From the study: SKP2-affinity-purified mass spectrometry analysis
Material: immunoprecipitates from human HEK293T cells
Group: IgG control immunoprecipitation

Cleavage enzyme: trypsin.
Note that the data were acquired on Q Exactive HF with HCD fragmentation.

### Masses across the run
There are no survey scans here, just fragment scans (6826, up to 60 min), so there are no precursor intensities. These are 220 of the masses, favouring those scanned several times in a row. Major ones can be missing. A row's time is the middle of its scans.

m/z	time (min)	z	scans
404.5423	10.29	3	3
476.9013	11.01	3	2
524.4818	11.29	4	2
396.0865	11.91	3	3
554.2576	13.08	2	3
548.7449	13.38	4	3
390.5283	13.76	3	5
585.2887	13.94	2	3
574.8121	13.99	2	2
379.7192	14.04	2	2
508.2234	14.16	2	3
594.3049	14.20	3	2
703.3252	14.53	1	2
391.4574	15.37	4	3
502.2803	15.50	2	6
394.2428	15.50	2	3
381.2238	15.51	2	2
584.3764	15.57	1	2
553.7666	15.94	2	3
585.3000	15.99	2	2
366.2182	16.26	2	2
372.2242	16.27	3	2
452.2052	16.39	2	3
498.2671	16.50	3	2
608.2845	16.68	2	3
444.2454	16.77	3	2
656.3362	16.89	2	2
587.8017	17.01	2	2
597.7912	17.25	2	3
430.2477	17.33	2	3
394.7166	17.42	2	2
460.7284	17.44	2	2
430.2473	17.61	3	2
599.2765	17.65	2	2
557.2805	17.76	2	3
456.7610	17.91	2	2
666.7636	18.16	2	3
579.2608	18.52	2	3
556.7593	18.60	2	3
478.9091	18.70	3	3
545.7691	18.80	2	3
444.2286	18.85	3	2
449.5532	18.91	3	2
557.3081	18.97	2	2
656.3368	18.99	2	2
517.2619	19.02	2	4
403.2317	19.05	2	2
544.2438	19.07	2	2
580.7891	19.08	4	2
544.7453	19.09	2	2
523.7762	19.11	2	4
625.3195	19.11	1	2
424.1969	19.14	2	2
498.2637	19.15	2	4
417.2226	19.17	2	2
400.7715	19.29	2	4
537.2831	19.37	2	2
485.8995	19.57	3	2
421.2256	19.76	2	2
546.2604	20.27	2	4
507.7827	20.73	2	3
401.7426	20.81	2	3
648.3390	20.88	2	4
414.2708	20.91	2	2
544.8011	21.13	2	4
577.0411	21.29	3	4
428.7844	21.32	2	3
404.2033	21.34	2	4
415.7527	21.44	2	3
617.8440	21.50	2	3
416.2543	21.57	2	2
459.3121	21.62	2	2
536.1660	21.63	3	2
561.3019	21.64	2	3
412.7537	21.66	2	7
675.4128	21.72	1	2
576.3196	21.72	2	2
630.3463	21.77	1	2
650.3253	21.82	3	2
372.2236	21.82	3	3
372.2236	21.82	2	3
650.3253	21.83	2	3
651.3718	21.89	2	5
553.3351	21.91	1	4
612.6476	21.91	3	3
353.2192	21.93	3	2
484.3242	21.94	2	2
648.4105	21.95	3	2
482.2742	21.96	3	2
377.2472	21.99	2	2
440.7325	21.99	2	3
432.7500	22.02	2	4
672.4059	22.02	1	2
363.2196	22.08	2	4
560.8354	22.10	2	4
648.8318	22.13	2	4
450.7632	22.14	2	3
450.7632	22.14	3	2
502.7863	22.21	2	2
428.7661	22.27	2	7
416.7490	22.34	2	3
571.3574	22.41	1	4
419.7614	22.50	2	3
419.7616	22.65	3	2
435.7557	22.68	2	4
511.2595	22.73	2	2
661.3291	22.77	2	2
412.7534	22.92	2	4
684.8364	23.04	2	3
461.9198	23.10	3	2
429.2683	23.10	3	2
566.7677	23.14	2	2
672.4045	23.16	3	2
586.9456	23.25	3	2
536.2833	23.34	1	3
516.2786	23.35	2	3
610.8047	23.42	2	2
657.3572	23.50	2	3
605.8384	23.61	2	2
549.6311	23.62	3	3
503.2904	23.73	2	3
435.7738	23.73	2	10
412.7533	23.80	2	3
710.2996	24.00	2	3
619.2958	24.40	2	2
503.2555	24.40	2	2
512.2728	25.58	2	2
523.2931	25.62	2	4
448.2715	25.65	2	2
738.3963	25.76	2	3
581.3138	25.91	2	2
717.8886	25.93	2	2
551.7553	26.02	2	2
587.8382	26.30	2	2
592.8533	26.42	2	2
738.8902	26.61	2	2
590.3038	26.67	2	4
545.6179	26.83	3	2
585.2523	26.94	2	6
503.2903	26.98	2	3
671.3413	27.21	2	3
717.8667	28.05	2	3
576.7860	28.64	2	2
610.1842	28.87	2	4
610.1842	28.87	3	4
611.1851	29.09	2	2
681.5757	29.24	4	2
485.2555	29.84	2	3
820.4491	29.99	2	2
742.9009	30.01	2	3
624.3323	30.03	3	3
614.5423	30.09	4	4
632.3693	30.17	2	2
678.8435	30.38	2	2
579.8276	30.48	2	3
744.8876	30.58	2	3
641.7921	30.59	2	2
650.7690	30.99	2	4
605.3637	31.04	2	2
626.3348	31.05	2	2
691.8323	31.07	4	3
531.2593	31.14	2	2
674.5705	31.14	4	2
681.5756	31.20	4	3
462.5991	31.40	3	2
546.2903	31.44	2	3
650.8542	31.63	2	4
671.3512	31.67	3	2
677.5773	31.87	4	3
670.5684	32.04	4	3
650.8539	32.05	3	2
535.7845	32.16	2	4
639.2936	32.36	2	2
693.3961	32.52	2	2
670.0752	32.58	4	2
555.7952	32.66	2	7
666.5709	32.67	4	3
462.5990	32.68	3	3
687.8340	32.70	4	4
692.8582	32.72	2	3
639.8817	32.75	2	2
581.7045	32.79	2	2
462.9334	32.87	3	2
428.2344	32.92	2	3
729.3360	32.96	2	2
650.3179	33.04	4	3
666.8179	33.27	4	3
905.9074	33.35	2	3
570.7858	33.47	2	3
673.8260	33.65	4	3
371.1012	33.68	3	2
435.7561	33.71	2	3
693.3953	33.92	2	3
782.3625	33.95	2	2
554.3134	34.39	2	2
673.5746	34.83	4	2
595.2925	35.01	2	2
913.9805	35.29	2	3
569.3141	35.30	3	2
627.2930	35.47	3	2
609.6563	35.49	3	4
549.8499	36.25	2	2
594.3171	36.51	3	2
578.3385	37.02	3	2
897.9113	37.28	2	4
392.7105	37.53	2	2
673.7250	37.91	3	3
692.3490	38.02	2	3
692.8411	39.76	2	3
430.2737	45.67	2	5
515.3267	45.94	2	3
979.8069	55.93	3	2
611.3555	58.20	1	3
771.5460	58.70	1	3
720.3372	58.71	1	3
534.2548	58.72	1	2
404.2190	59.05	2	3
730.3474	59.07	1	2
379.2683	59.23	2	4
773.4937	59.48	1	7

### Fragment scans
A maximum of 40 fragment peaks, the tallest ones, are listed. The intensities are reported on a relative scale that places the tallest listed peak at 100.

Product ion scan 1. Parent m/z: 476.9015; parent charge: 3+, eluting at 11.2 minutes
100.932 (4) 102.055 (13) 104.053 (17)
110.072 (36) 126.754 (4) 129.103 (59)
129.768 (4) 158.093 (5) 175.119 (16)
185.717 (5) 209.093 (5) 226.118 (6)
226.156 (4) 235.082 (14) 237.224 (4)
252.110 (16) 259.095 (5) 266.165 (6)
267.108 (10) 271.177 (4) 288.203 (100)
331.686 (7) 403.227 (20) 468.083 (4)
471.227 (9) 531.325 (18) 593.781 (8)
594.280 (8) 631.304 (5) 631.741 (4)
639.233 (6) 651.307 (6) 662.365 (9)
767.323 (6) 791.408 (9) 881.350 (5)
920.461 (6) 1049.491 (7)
Marked peaks:
175.119,y1
288.203,y2
403.227,y3
531.325,y4
266.165,y4++
662.365,y5
331.686,y5++
791.408,y6
920.461,y7
1049.491,y8
593.781,y9++
767.323,b6
158.093,y1-NH3
271.177,y2-NH3
226.118,b2-NH3
881.350,b7-NH3
471.227,parent-NH3+++
252.110,int(NH)
267.108,int(HE)
102.055,imm(E)
104.053,imm(M)
110.072,imm(H)
594.280,y9++ isotope
Peptide call: KNHEEEMKDLR (99%)

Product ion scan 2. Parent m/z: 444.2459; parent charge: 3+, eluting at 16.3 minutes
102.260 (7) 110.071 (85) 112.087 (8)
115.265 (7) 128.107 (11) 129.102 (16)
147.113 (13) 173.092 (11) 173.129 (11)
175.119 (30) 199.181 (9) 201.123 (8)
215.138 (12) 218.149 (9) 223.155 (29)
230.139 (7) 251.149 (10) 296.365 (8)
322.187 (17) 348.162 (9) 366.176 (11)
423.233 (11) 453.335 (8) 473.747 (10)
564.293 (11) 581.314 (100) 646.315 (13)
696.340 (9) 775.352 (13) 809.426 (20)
Marked peaks:
175.119,y1
581.314,y5
696.340,y6
809.426,y7
473.747,y8++
201.123,b2
564.293,y5-NH3
173.129,a2
173.092,int(TA)
223.155,int(IH-CO)
251.149,int(IH)
322.187,int(AIH)
366.176,int(HID)
423.233,int(TAIH)
110.071,imm(H)
112.087,imm(R-NH3)
Peptide call: VTAIHIDPATHR (99%)

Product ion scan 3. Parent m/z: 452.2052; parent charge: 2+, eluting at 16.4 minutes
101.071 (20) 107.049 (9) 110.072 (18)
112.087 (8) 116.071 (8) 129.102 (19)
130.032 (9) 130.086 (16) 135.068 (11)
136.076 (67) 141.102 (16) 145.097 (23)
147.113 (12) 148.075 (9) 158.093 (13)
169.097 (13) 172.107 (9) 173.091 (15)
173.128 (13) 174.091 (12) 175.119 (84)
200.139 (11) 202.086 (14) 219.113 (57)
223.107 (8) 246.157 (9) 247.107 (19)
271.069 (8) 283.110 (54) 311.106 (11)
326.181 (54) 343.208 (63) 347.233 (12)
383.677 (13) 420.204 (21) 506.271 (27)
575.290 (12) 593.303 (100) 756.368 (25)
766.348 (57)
Marked peaks:
175.119,y1
246.157,y2
343.208,y3
506.271,y4
593.303,y5
756.368,y6
311.106,b2
158.093,y1-NH3
326.181,y3-NH3
575.290,y5-H2O
247.107,b2-CH4SO
283.110,a2
420.204,parent-CH4SO++
141.102,int(PA-CO)
169.097,int(PA)
112.087,imm(R-NH3)
136.076,imm(Y)
Peptide call: M[+15.9949]YSYPAR (99%)

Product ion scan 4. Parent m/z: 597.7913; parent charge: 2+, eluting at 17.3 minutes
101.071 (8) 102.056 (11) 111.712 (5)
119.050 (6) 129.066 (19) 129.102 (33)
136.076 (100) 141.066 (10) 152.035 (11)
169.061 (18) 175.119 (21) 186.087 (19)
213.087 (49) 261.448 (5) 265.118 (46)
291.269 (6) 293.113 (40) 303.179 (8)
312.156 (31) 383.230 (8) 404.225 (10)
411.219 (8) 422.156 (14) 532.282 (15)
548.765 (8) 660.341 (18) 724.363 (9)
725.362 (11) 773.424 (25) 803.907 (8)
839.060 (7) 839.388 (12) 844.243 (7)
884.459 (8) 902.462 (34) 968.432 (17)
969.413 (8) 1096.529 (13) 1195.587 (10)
Marked peaks:
175.119,y1
303.179,y3
404.225,y4
532.282,y5
660.341,y6
773.424,y7
902.462,y8
293.113,b2
422.156,b3
884.459,y8-H2O
265.118,a2
129.066,int(AG)
101.071,imm(Q)
102.056,imm(E)
136.076,imm(Y)
Peptide call: YEELQQTAGR (99%)

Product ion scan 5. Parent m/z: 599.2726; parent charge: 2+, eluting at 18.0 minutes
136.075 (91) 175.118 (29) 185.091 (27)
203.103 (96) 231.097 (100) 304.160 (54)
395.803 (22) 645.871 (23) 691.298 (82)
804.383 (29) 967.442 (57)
Marked peaks:
175.118,y1
304.160,y2
691.298,y6
804.383,y7
967.442,y8
231.097,b2
203.103,a2
136.075,imm(Y)
Peptide call: TEYLSNADER (99%)

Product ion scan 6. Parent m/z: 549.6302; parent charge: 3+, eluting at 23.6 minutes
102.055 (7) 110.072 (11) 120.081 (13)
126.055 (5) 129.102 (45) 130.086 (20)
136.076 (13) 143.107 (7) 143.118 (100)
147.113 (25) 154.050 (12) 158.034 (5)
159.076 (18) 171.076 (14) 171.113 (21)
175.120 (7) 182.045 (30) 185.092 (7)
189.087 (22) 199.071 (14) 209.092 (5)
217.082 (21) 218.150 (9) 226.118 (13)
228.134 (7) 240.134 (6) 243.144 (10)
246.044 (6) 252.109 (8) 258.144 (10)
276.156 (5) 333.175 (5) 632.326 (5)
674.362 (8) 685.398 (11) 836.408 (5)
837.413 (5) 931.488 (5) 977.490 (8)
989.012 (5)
Marked peaks:
147.113,y1
218.150,y2
333.175,y3
977.490,y9
159.076,b2
258.144,b3
129.102,y1-H2O
130.086,y1-NH3
240.134,b3-H2O
228.134,int(GVA)
102.055,imm(E)
120.081,imm(F)
Peptide call: TGVAVNKPAEFTVDAK (90%)

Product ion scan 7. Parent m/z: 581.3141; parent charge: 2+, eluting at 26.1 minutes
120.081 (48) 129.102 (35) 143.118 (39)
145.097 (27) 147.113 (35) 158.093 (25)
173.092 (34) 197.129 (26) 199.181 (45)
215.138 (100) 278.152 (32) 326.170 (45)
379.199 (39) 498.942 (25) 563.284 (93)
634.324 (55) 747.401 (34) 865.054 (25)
Marked peaks:
147.113,y1
278.152,y2
379.199,y3
563.284,y5
634.324,y6
747.401,y7
129.102,y1-H2O
326.170,b3-H2O
215.138,a2
145.097,int(TA-CO)
173.092,int(TA)
Peptide call: EITALAPSTMK (99%)

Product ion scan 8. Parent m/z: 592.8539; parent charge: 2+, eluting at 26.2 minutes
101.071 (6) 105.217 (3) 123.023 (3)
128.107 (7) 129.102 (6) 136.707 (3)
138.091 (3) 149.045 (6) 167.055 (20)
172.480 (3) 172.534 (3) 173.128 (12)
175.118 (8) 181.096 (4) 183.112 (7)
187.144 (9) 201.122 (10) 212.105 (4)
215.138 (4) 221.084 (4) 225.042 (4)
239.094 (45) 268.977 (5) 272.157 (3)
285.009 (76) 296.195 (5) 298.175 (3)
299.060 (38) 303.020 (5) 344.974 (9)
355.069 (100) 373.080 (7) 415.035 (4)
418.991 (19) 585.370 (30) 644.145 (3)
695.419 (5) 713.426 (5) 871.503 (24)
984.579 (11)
Marked peaks:
175.118,y1
585.370,y5
713.426,y6
871.503,y8
984.579,y9
201.122,b2
695.419,y6-H2O
183.112,b2-H2O
296.195,b3-H2O
173.128,a2
272.157,int(TLG)
298.175,int(PTV)
101.071,imm(Q)
Peptide call: VTLGTQPTVLR (99%)

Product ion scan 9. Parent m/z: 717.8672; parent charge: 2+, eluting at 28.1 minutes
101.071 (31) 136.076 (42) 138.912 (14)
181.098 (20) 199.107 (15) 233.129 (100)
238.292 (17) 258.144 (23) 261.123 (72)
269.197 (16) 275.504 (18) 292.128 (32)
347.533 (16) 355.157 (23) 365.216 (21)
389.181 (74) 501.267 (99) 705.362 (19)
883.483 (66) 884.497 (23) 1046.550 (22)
Marked peaks:
501.267,y4
883.483,y8
1046.550,y9
261.123,b2
389.181,b3
258.144,y2-NH3
233.129,a2
181.098,int(TP-H2O)
199.107,int(TP)
292.128,int(YQ)
101.071,imm(Q)
136.076,imm(Y)
Peptide call: PYQYPALTPEQK (90%)

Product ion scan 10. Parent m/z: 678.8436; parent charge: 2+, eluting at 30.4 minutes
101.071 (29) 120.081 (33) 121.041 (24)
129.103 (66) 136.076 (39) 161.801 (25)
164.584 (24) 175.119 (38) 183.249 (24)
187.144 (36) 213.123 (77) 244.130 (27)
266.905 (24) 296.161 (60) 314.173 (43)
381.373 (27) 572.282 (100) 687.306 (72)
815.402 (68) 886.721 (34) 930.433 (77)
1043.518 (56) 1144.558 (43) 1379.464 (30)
Marked peaks:
175.119,y1
572.282,y4
687.306,y5
815.402,y6
930.433,y7
1043.518,y8
1144.558,y9
213.123,b2
314.173,b3
296.161,b3-H2O
244.130,int(DK)
136.076,imm(Y)
Peptide call: [+42.0106]-AVTLDKDAYYR (99%)

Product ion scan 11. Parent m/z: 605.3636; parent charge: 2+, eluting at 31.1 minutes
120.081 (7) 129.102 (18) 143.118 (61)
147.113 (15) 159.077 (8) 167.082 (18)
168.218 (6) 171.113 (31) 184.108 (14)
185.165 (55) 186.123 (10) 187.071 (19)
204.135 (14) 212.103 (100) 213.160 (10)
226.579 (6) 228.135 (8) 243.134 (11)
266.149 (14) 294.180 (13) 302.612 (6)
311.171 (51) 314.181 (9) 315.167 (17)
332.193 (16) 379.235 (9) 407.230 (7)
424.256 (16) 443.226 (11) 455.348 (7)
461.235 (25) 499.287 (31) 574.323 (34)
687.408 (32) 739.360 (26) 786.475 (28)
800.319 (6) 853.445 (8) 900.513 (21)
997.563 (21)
Marked peaks:
147.113,y1
204.135,y2
332.193,y3
461.235,y4
574.323,y5
687.408,y6
786.475,y7
900.513,y8
997.563,y9
499.287,y9++
213.160,b2
424.256,b4
129.102,y1-H2O
186.123,y2-H2O
314.181,y3-H2O
315.167,y3-NH3
443.226,y4-H2O
407.230,b4-NH3
185.165,a2
184.108,int(PN-CO)
212.103,int(PN)
243.134,int(LE)
311.171,int(VPN)
Peptide call: IVPNVLLEQGK (99%)

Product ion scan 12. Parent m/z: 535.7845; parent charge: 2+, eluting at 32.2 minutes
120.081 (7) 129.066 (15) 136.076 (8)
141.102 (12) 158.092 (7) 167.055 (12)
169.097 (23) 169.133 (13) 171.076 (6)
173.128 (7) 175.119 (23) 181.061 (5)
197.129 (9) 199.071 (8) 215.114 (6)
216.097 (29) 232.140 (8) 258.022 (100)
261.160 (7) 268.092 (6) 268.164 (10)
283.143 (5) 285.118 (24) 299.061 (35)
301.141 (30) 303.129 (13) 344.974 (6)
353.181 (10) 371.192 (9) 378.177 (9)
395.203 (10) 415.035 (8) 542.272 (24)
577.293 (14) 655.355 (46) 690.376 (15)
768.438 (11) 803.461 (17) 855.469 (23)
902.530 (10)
Marked peaks:
175.119,y1
232.140,y2
395.203,y3
542.272,y4
655.355,y5
768.438,y6
855.469,y7
216.097,b2
303.129,b3
158.092,y1-NH3
215.114,y2-NH3
378.177,y3-NH3
199.071,b2-NH3
285.118,b3-H2O
261.160,int(LF)
120.081,imm(F)
136.076,imm(Y)
Peptide call: TNSILFYGR (99%)

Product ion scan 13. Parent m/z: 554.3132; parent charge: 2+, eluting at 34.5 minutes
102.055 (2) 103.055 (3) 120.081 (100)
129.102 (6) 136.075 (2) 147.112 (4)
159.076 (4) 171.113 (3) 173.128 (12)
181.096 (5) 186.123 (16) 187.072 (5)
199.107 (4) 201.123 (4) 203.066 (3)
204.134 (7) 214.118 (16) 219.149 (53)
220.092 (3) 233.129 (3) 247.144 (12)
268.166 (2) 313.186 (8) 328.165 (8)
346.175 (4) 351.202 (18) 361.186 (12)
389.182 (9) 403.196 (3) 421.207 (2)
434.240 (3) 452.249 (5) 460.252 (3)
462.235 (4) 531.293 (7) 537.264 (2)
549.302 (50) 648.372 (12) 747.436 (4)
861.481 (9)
Marked peaks:
147.112,y1
204.134,y2
351.202,y3
452.249,y4
549.302,y5
648.372,y6
747.436,y7
861.481,y8
247.144,b2
361.186,b3
460.252,b4
129.102,y1-H2O
186.123,y2-H2O
434.240,y4-H2O
531.293,y5-H2O
219.149,a2
171.113,int(PT-CO)
181.096,int(PT-H2O)
199.107,int(PT)
214.118,int(VN)
313.186,int(VNV)
328.165,int(PTF-H2O)
346.175,int(PTF)
403.196,int(PTFG)
120.081,imm(F)
Peptide call: FVNVVPTFGK (99%)

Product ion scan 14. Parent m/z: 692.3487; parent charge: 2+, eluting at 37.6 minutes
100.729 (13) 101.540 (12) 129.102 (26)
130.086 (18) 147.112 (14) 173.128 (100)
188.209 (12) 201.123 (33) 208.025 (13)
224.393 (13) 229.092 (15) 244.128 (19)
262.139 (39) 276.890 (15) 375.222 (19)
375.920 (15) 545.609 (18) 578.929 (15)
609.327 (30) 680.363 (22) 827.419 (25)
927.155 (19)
Marked peaks:
147.112,y1
262.139,y2
375.222,y3
609.327,y5
680.363,y6
827.419,y7
201.123,b2
129.102,y1-H2O
130.086,y1-NH3
244.128,y2-H2O
173.128,a2
229.092,int(NN)
Peptide call: SLNNQFASFIDK (99%)

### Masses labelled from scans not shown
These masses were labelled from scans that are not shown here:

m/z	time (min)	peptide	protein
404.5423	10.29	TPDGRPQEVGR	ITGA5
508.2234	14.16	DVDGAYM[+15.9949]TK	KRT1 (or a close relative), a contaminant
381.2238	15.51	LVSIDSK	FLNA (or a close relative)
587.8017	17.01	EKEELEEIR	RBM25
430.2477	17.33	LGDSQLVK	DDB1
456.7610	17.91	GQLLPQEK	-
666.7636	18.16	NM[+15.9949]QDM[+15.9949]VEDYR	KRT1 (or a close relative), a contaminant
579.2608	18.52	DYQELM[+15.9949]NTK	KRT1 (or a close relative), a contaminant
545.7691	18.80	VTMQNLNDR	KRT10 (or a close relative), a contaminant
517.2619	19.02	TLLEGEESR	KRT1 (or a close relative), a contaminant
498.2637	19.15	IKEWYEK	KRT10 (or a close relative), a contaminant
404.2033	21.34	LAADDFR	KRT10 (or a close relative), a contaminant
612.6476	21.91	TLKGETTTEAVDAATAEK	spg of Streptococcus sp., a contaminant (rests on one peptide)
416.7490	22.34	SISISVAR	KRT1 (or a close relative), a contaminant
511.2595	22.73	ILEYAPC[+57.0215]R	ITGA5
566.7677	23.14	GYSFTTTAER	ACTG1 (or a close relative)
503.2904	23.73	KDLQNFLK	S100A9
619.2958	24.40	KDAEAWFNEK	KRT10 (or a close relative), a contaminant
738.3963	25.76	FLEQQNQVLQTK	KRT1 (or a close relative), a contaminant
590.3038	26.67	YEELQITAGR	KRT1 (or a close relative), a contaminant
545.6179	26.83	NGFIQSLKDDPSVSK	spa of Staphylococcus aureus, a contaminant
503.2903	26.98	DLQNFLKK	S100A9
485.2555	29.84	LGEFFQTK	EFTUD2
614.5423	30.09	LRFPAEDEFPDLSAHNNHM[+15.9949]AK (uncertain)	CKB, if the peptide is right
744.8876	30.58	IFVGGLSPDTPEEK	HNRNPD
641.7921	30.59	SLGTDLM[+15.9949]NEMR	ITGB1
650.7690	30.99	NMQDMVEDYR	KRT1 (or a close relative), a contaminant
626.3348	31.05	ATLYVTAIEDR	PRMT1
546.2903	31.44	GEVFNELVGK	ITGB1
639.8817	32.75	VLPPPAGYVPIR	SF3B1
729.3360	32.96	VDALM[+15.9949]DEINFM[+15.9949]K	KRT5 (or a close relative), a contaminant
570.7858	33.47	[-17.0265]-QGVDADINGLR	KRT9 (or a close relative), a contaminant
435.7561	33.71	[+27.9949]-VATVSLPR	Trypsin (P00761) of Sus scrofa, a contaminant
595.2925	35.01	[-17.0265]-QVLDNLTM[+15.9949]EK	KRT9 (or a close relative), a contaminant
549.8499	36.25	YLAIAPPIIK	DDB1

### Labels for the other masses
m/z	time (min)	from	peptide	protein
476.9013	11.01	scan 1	KNHEEEMKDLR	KRT10 (or a close relative), a contaminant
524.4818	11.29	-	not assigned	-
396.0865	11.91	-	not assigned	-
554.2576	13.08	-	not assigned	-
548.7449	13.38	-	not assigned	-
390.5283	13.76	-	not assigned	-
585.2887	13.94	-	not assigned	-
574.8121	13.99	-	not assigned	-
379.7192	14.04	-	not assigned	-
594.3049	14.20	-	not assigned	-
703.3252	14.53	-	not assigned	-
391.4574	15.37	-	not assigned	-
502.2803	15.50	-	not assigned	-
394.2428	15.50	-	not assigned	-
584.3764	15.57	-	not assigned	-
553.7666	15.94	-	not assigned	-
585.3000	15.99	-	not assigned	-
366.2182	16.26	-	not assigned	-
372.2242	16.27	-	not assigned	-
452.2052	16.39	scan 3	M[+15.9949]YSYPAR	HNRNPC
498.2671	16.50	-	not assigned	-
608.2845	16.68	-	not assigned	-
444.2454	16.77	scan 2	VTAIHIDPATHR	FASN
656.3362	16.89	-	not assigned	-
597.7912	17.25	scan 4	YEELQQTAGR	KRT5 (or a close relative), a contaminant
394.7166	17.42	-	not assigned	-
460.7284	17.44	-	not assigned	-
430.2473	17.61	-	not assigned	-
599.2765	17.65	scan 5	TEYLSNADER	DYNC1H1
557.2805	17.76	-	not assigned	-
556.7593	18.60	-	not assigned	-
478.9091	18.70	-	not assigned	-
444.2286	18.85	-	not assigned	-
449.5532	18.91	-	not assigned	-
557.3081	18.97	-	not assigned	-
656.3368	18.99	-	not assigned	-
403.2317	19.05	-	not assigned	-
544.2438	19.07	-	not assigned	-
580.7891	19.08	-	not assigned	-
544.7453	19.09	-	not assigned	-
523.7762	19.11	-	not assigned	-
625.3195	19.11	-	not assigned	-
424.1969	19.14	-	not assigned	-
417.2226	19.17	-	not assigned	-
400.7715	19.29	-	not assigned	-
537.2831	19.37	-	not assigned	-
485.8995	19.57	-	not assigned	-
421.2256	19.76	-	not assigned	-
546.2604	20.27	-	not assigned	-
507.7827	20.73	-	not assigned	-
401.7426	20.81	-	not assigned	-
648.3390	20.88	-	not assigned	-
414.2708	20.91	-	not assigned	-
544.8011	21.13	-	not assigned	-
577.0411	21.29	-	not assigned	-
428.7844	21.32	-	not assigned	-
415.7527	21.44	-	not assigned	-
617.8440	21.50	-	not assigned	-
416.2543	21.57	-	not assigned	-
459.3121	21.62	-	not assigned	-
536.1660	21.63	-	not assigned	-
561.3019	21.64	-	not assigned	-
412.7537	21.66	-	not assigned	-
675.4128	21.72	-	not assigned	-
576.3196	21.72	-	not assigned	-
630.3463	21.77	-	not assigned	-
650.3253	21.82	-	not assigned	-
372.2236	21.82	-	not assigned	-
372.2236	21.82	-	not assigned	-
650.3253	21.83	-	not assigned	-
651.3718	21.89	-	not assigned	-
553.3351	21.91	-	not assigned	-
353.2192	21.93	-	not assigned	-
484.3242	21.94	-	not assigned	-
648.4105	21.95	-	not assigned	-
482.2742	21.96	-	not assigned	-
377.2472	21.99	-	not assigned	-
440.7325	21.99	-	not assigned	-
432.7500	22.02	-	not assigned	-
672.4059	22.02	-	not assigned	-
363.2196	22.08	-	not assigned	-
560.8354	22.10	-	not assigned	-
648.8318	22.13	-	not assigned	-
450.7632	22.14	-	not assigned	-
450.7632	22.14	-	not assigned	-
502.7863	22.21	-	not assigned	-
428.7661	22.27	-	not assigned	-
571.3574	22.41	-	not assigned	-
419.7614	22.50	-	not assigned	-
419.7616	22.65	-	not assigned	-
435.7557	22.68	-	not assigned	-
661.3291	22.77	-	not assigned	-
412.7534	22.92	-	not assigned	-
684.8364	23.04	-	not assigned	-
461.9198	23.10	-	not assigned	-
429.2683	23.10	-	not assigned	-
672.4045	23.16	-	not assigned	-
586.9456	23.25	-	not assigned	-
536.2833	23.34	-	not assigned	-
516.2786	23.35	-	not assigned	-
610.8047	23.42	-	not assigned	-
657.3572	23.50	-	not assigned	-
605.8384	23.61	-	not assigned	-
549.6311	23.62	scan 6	TGVAVNKPAEFTVDAK	FLNA
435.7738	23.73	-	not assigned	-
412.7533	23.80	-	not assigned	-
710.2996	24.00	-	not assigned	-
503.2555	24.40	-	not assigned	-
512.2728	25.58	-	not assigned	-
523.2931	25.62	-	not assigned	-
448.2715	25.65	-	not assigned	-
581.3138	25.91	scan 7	EITALAPSTMK	ACTG1 (or a close relative)
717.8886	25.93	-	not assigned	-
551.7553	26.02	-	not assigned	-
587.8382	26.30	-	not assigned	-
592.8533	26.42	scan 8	VTLGTQPTVLR	DDB1
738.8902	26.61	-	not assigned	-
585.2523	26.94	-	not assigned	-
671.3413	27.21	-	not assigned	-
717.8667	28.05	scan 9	PYQYPALTPEQK	ALDOA
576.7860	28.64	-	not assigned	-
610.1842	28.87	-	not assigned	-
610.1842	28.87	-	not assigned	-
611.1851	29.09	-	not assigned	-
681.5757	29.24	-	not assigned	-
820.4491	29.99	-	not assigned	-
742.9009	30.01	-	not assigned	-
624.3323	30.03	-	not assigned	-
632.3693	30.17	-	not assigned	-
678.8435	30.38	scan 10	[+42.0106]-AVTLDKDAYYR	SUPT16H
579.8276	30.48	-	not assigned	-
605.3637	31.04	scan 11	IVPNVLLEQGK	CS
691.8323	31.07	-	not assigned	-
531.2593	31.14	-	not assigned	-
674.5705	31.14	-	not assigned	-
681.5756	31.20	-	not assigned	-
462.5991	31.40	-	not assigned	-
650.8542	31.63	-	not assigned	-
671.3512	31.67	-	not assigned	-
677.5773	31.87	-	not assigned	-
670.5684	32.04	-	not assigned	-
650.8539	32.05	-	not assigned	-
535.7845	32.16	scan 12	TNSILFYGR	SERPINB3 (or a close relative)
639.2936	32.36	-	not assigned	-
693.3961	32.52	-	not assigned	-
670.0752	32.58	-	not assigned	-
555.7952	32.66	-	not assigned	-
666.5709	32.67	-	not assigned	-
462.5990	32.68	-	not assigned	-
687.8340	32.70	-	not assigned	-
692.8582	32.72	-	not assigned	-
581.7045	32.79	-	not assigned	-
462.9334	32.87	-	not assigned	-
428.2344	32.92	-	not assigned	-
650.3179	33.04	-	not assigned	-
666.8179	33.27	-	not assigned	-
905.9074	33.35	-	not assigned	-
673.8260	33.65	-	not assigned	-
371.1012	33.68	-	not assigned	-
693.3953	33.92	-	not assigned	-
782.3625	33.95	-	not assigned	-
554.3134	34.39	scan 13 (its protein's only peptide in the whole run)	FVNVVPTFGK	FAU (rests on one peptide)
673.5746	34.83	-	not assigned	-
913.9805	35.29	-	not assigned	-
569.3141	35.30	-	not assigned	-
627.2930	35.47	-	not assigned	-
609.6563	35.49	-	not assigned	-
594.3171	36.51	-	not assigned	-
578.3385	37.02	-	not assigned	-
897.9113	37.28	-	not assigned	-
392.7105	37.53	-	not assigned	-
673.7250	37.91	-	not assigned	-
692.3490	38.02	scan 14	SLNNQFASFIDK	KRT1 (or a close relative), a contaminant
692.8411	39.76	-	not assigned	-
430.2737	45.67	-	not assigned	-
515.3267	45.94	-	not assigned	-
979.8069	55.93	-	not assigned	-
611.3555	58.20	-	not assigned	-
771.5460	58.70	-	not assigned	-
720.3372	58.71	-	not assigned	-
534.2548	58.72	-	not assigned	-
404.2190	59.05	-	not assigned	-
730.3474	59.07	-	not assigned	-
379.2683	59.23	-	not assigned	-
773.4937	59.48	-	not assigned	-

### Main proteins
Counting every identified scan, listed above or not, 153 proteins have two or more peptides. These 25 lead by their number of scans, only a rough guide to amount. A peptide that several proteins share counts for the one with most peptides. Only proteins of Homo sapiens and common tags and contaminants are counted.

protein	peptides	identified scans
Keratin, type II cytoskeletal 1 (KRT1, P04264), a common contaminant	33	72
Keratin, type I cytoskeletal 10 (KRT10, P13645), a common contaminant	25	68
Trypsin (P00761, Sus scrofa), a common contaminant	2	40
Keratin, type II cytoskeletal 6A (KRT6A, P02538), a common contaminant	21	32
Actin, cytoplasmic 2 (ACTG1, P63261) (or a close relative)	15	32
DNA damage-binding protein 1 (DDB1, Q16531)	21	31
DNA-dependent protein kinase catalytic subunit (PRKDC, P78527)	29	29
Cation-independent mannose-6-phosphate receptor (IGF2R, P11717)	20	24
Keratin, type II cytoskeletal 5 (KRT5, P13647), a common contaminant	13	24
Cytoplasmic dynein 1 heavy chain 1 (DYNC1H1, Q14204)	23	23
Desmoplakin (DSP, P15924)	19	22
ATP-dependent RNA helicase A (DHX9, Q08211)	18	21
Filamin-A (FLNA, P21333)	20	20
Integrin beta-1 (ITGB1, P05556)	11	20
Fatty acid synthase (FASN, P49327)	17	18
Poly [ADP-ribose] polymerase 1 (PARP1, P09874)	16	18
Vinculin (VCL, P18206)	17	17
Prostaglandin F2 receptor negative regulator (PTGFRN, Q9P2B2)	14	17
Leucine-rich PPR motif-containing protein, mitochondrial (LRPPRC, P42704)	16	16
Phosphoglycerate kinase 1 (PGK1, P00558)	12	16
Keratin, type I cytoskeletal 16 (KRT16, P08779), a common contaminant	14	15
Fructose-bisphosphate aldolase A (ALDOA, P04075)	10	15
Splicing factor 3B subunit 1 (SF3B1, O75533)	13	14
Keratin, type II cytoskeletal 2 epidermal (KRT2, P35908), a common contaminant	13	14
116 kDa U5 small nuclear ribonucleoprotein component (EFTUD2, Q15029)	13	13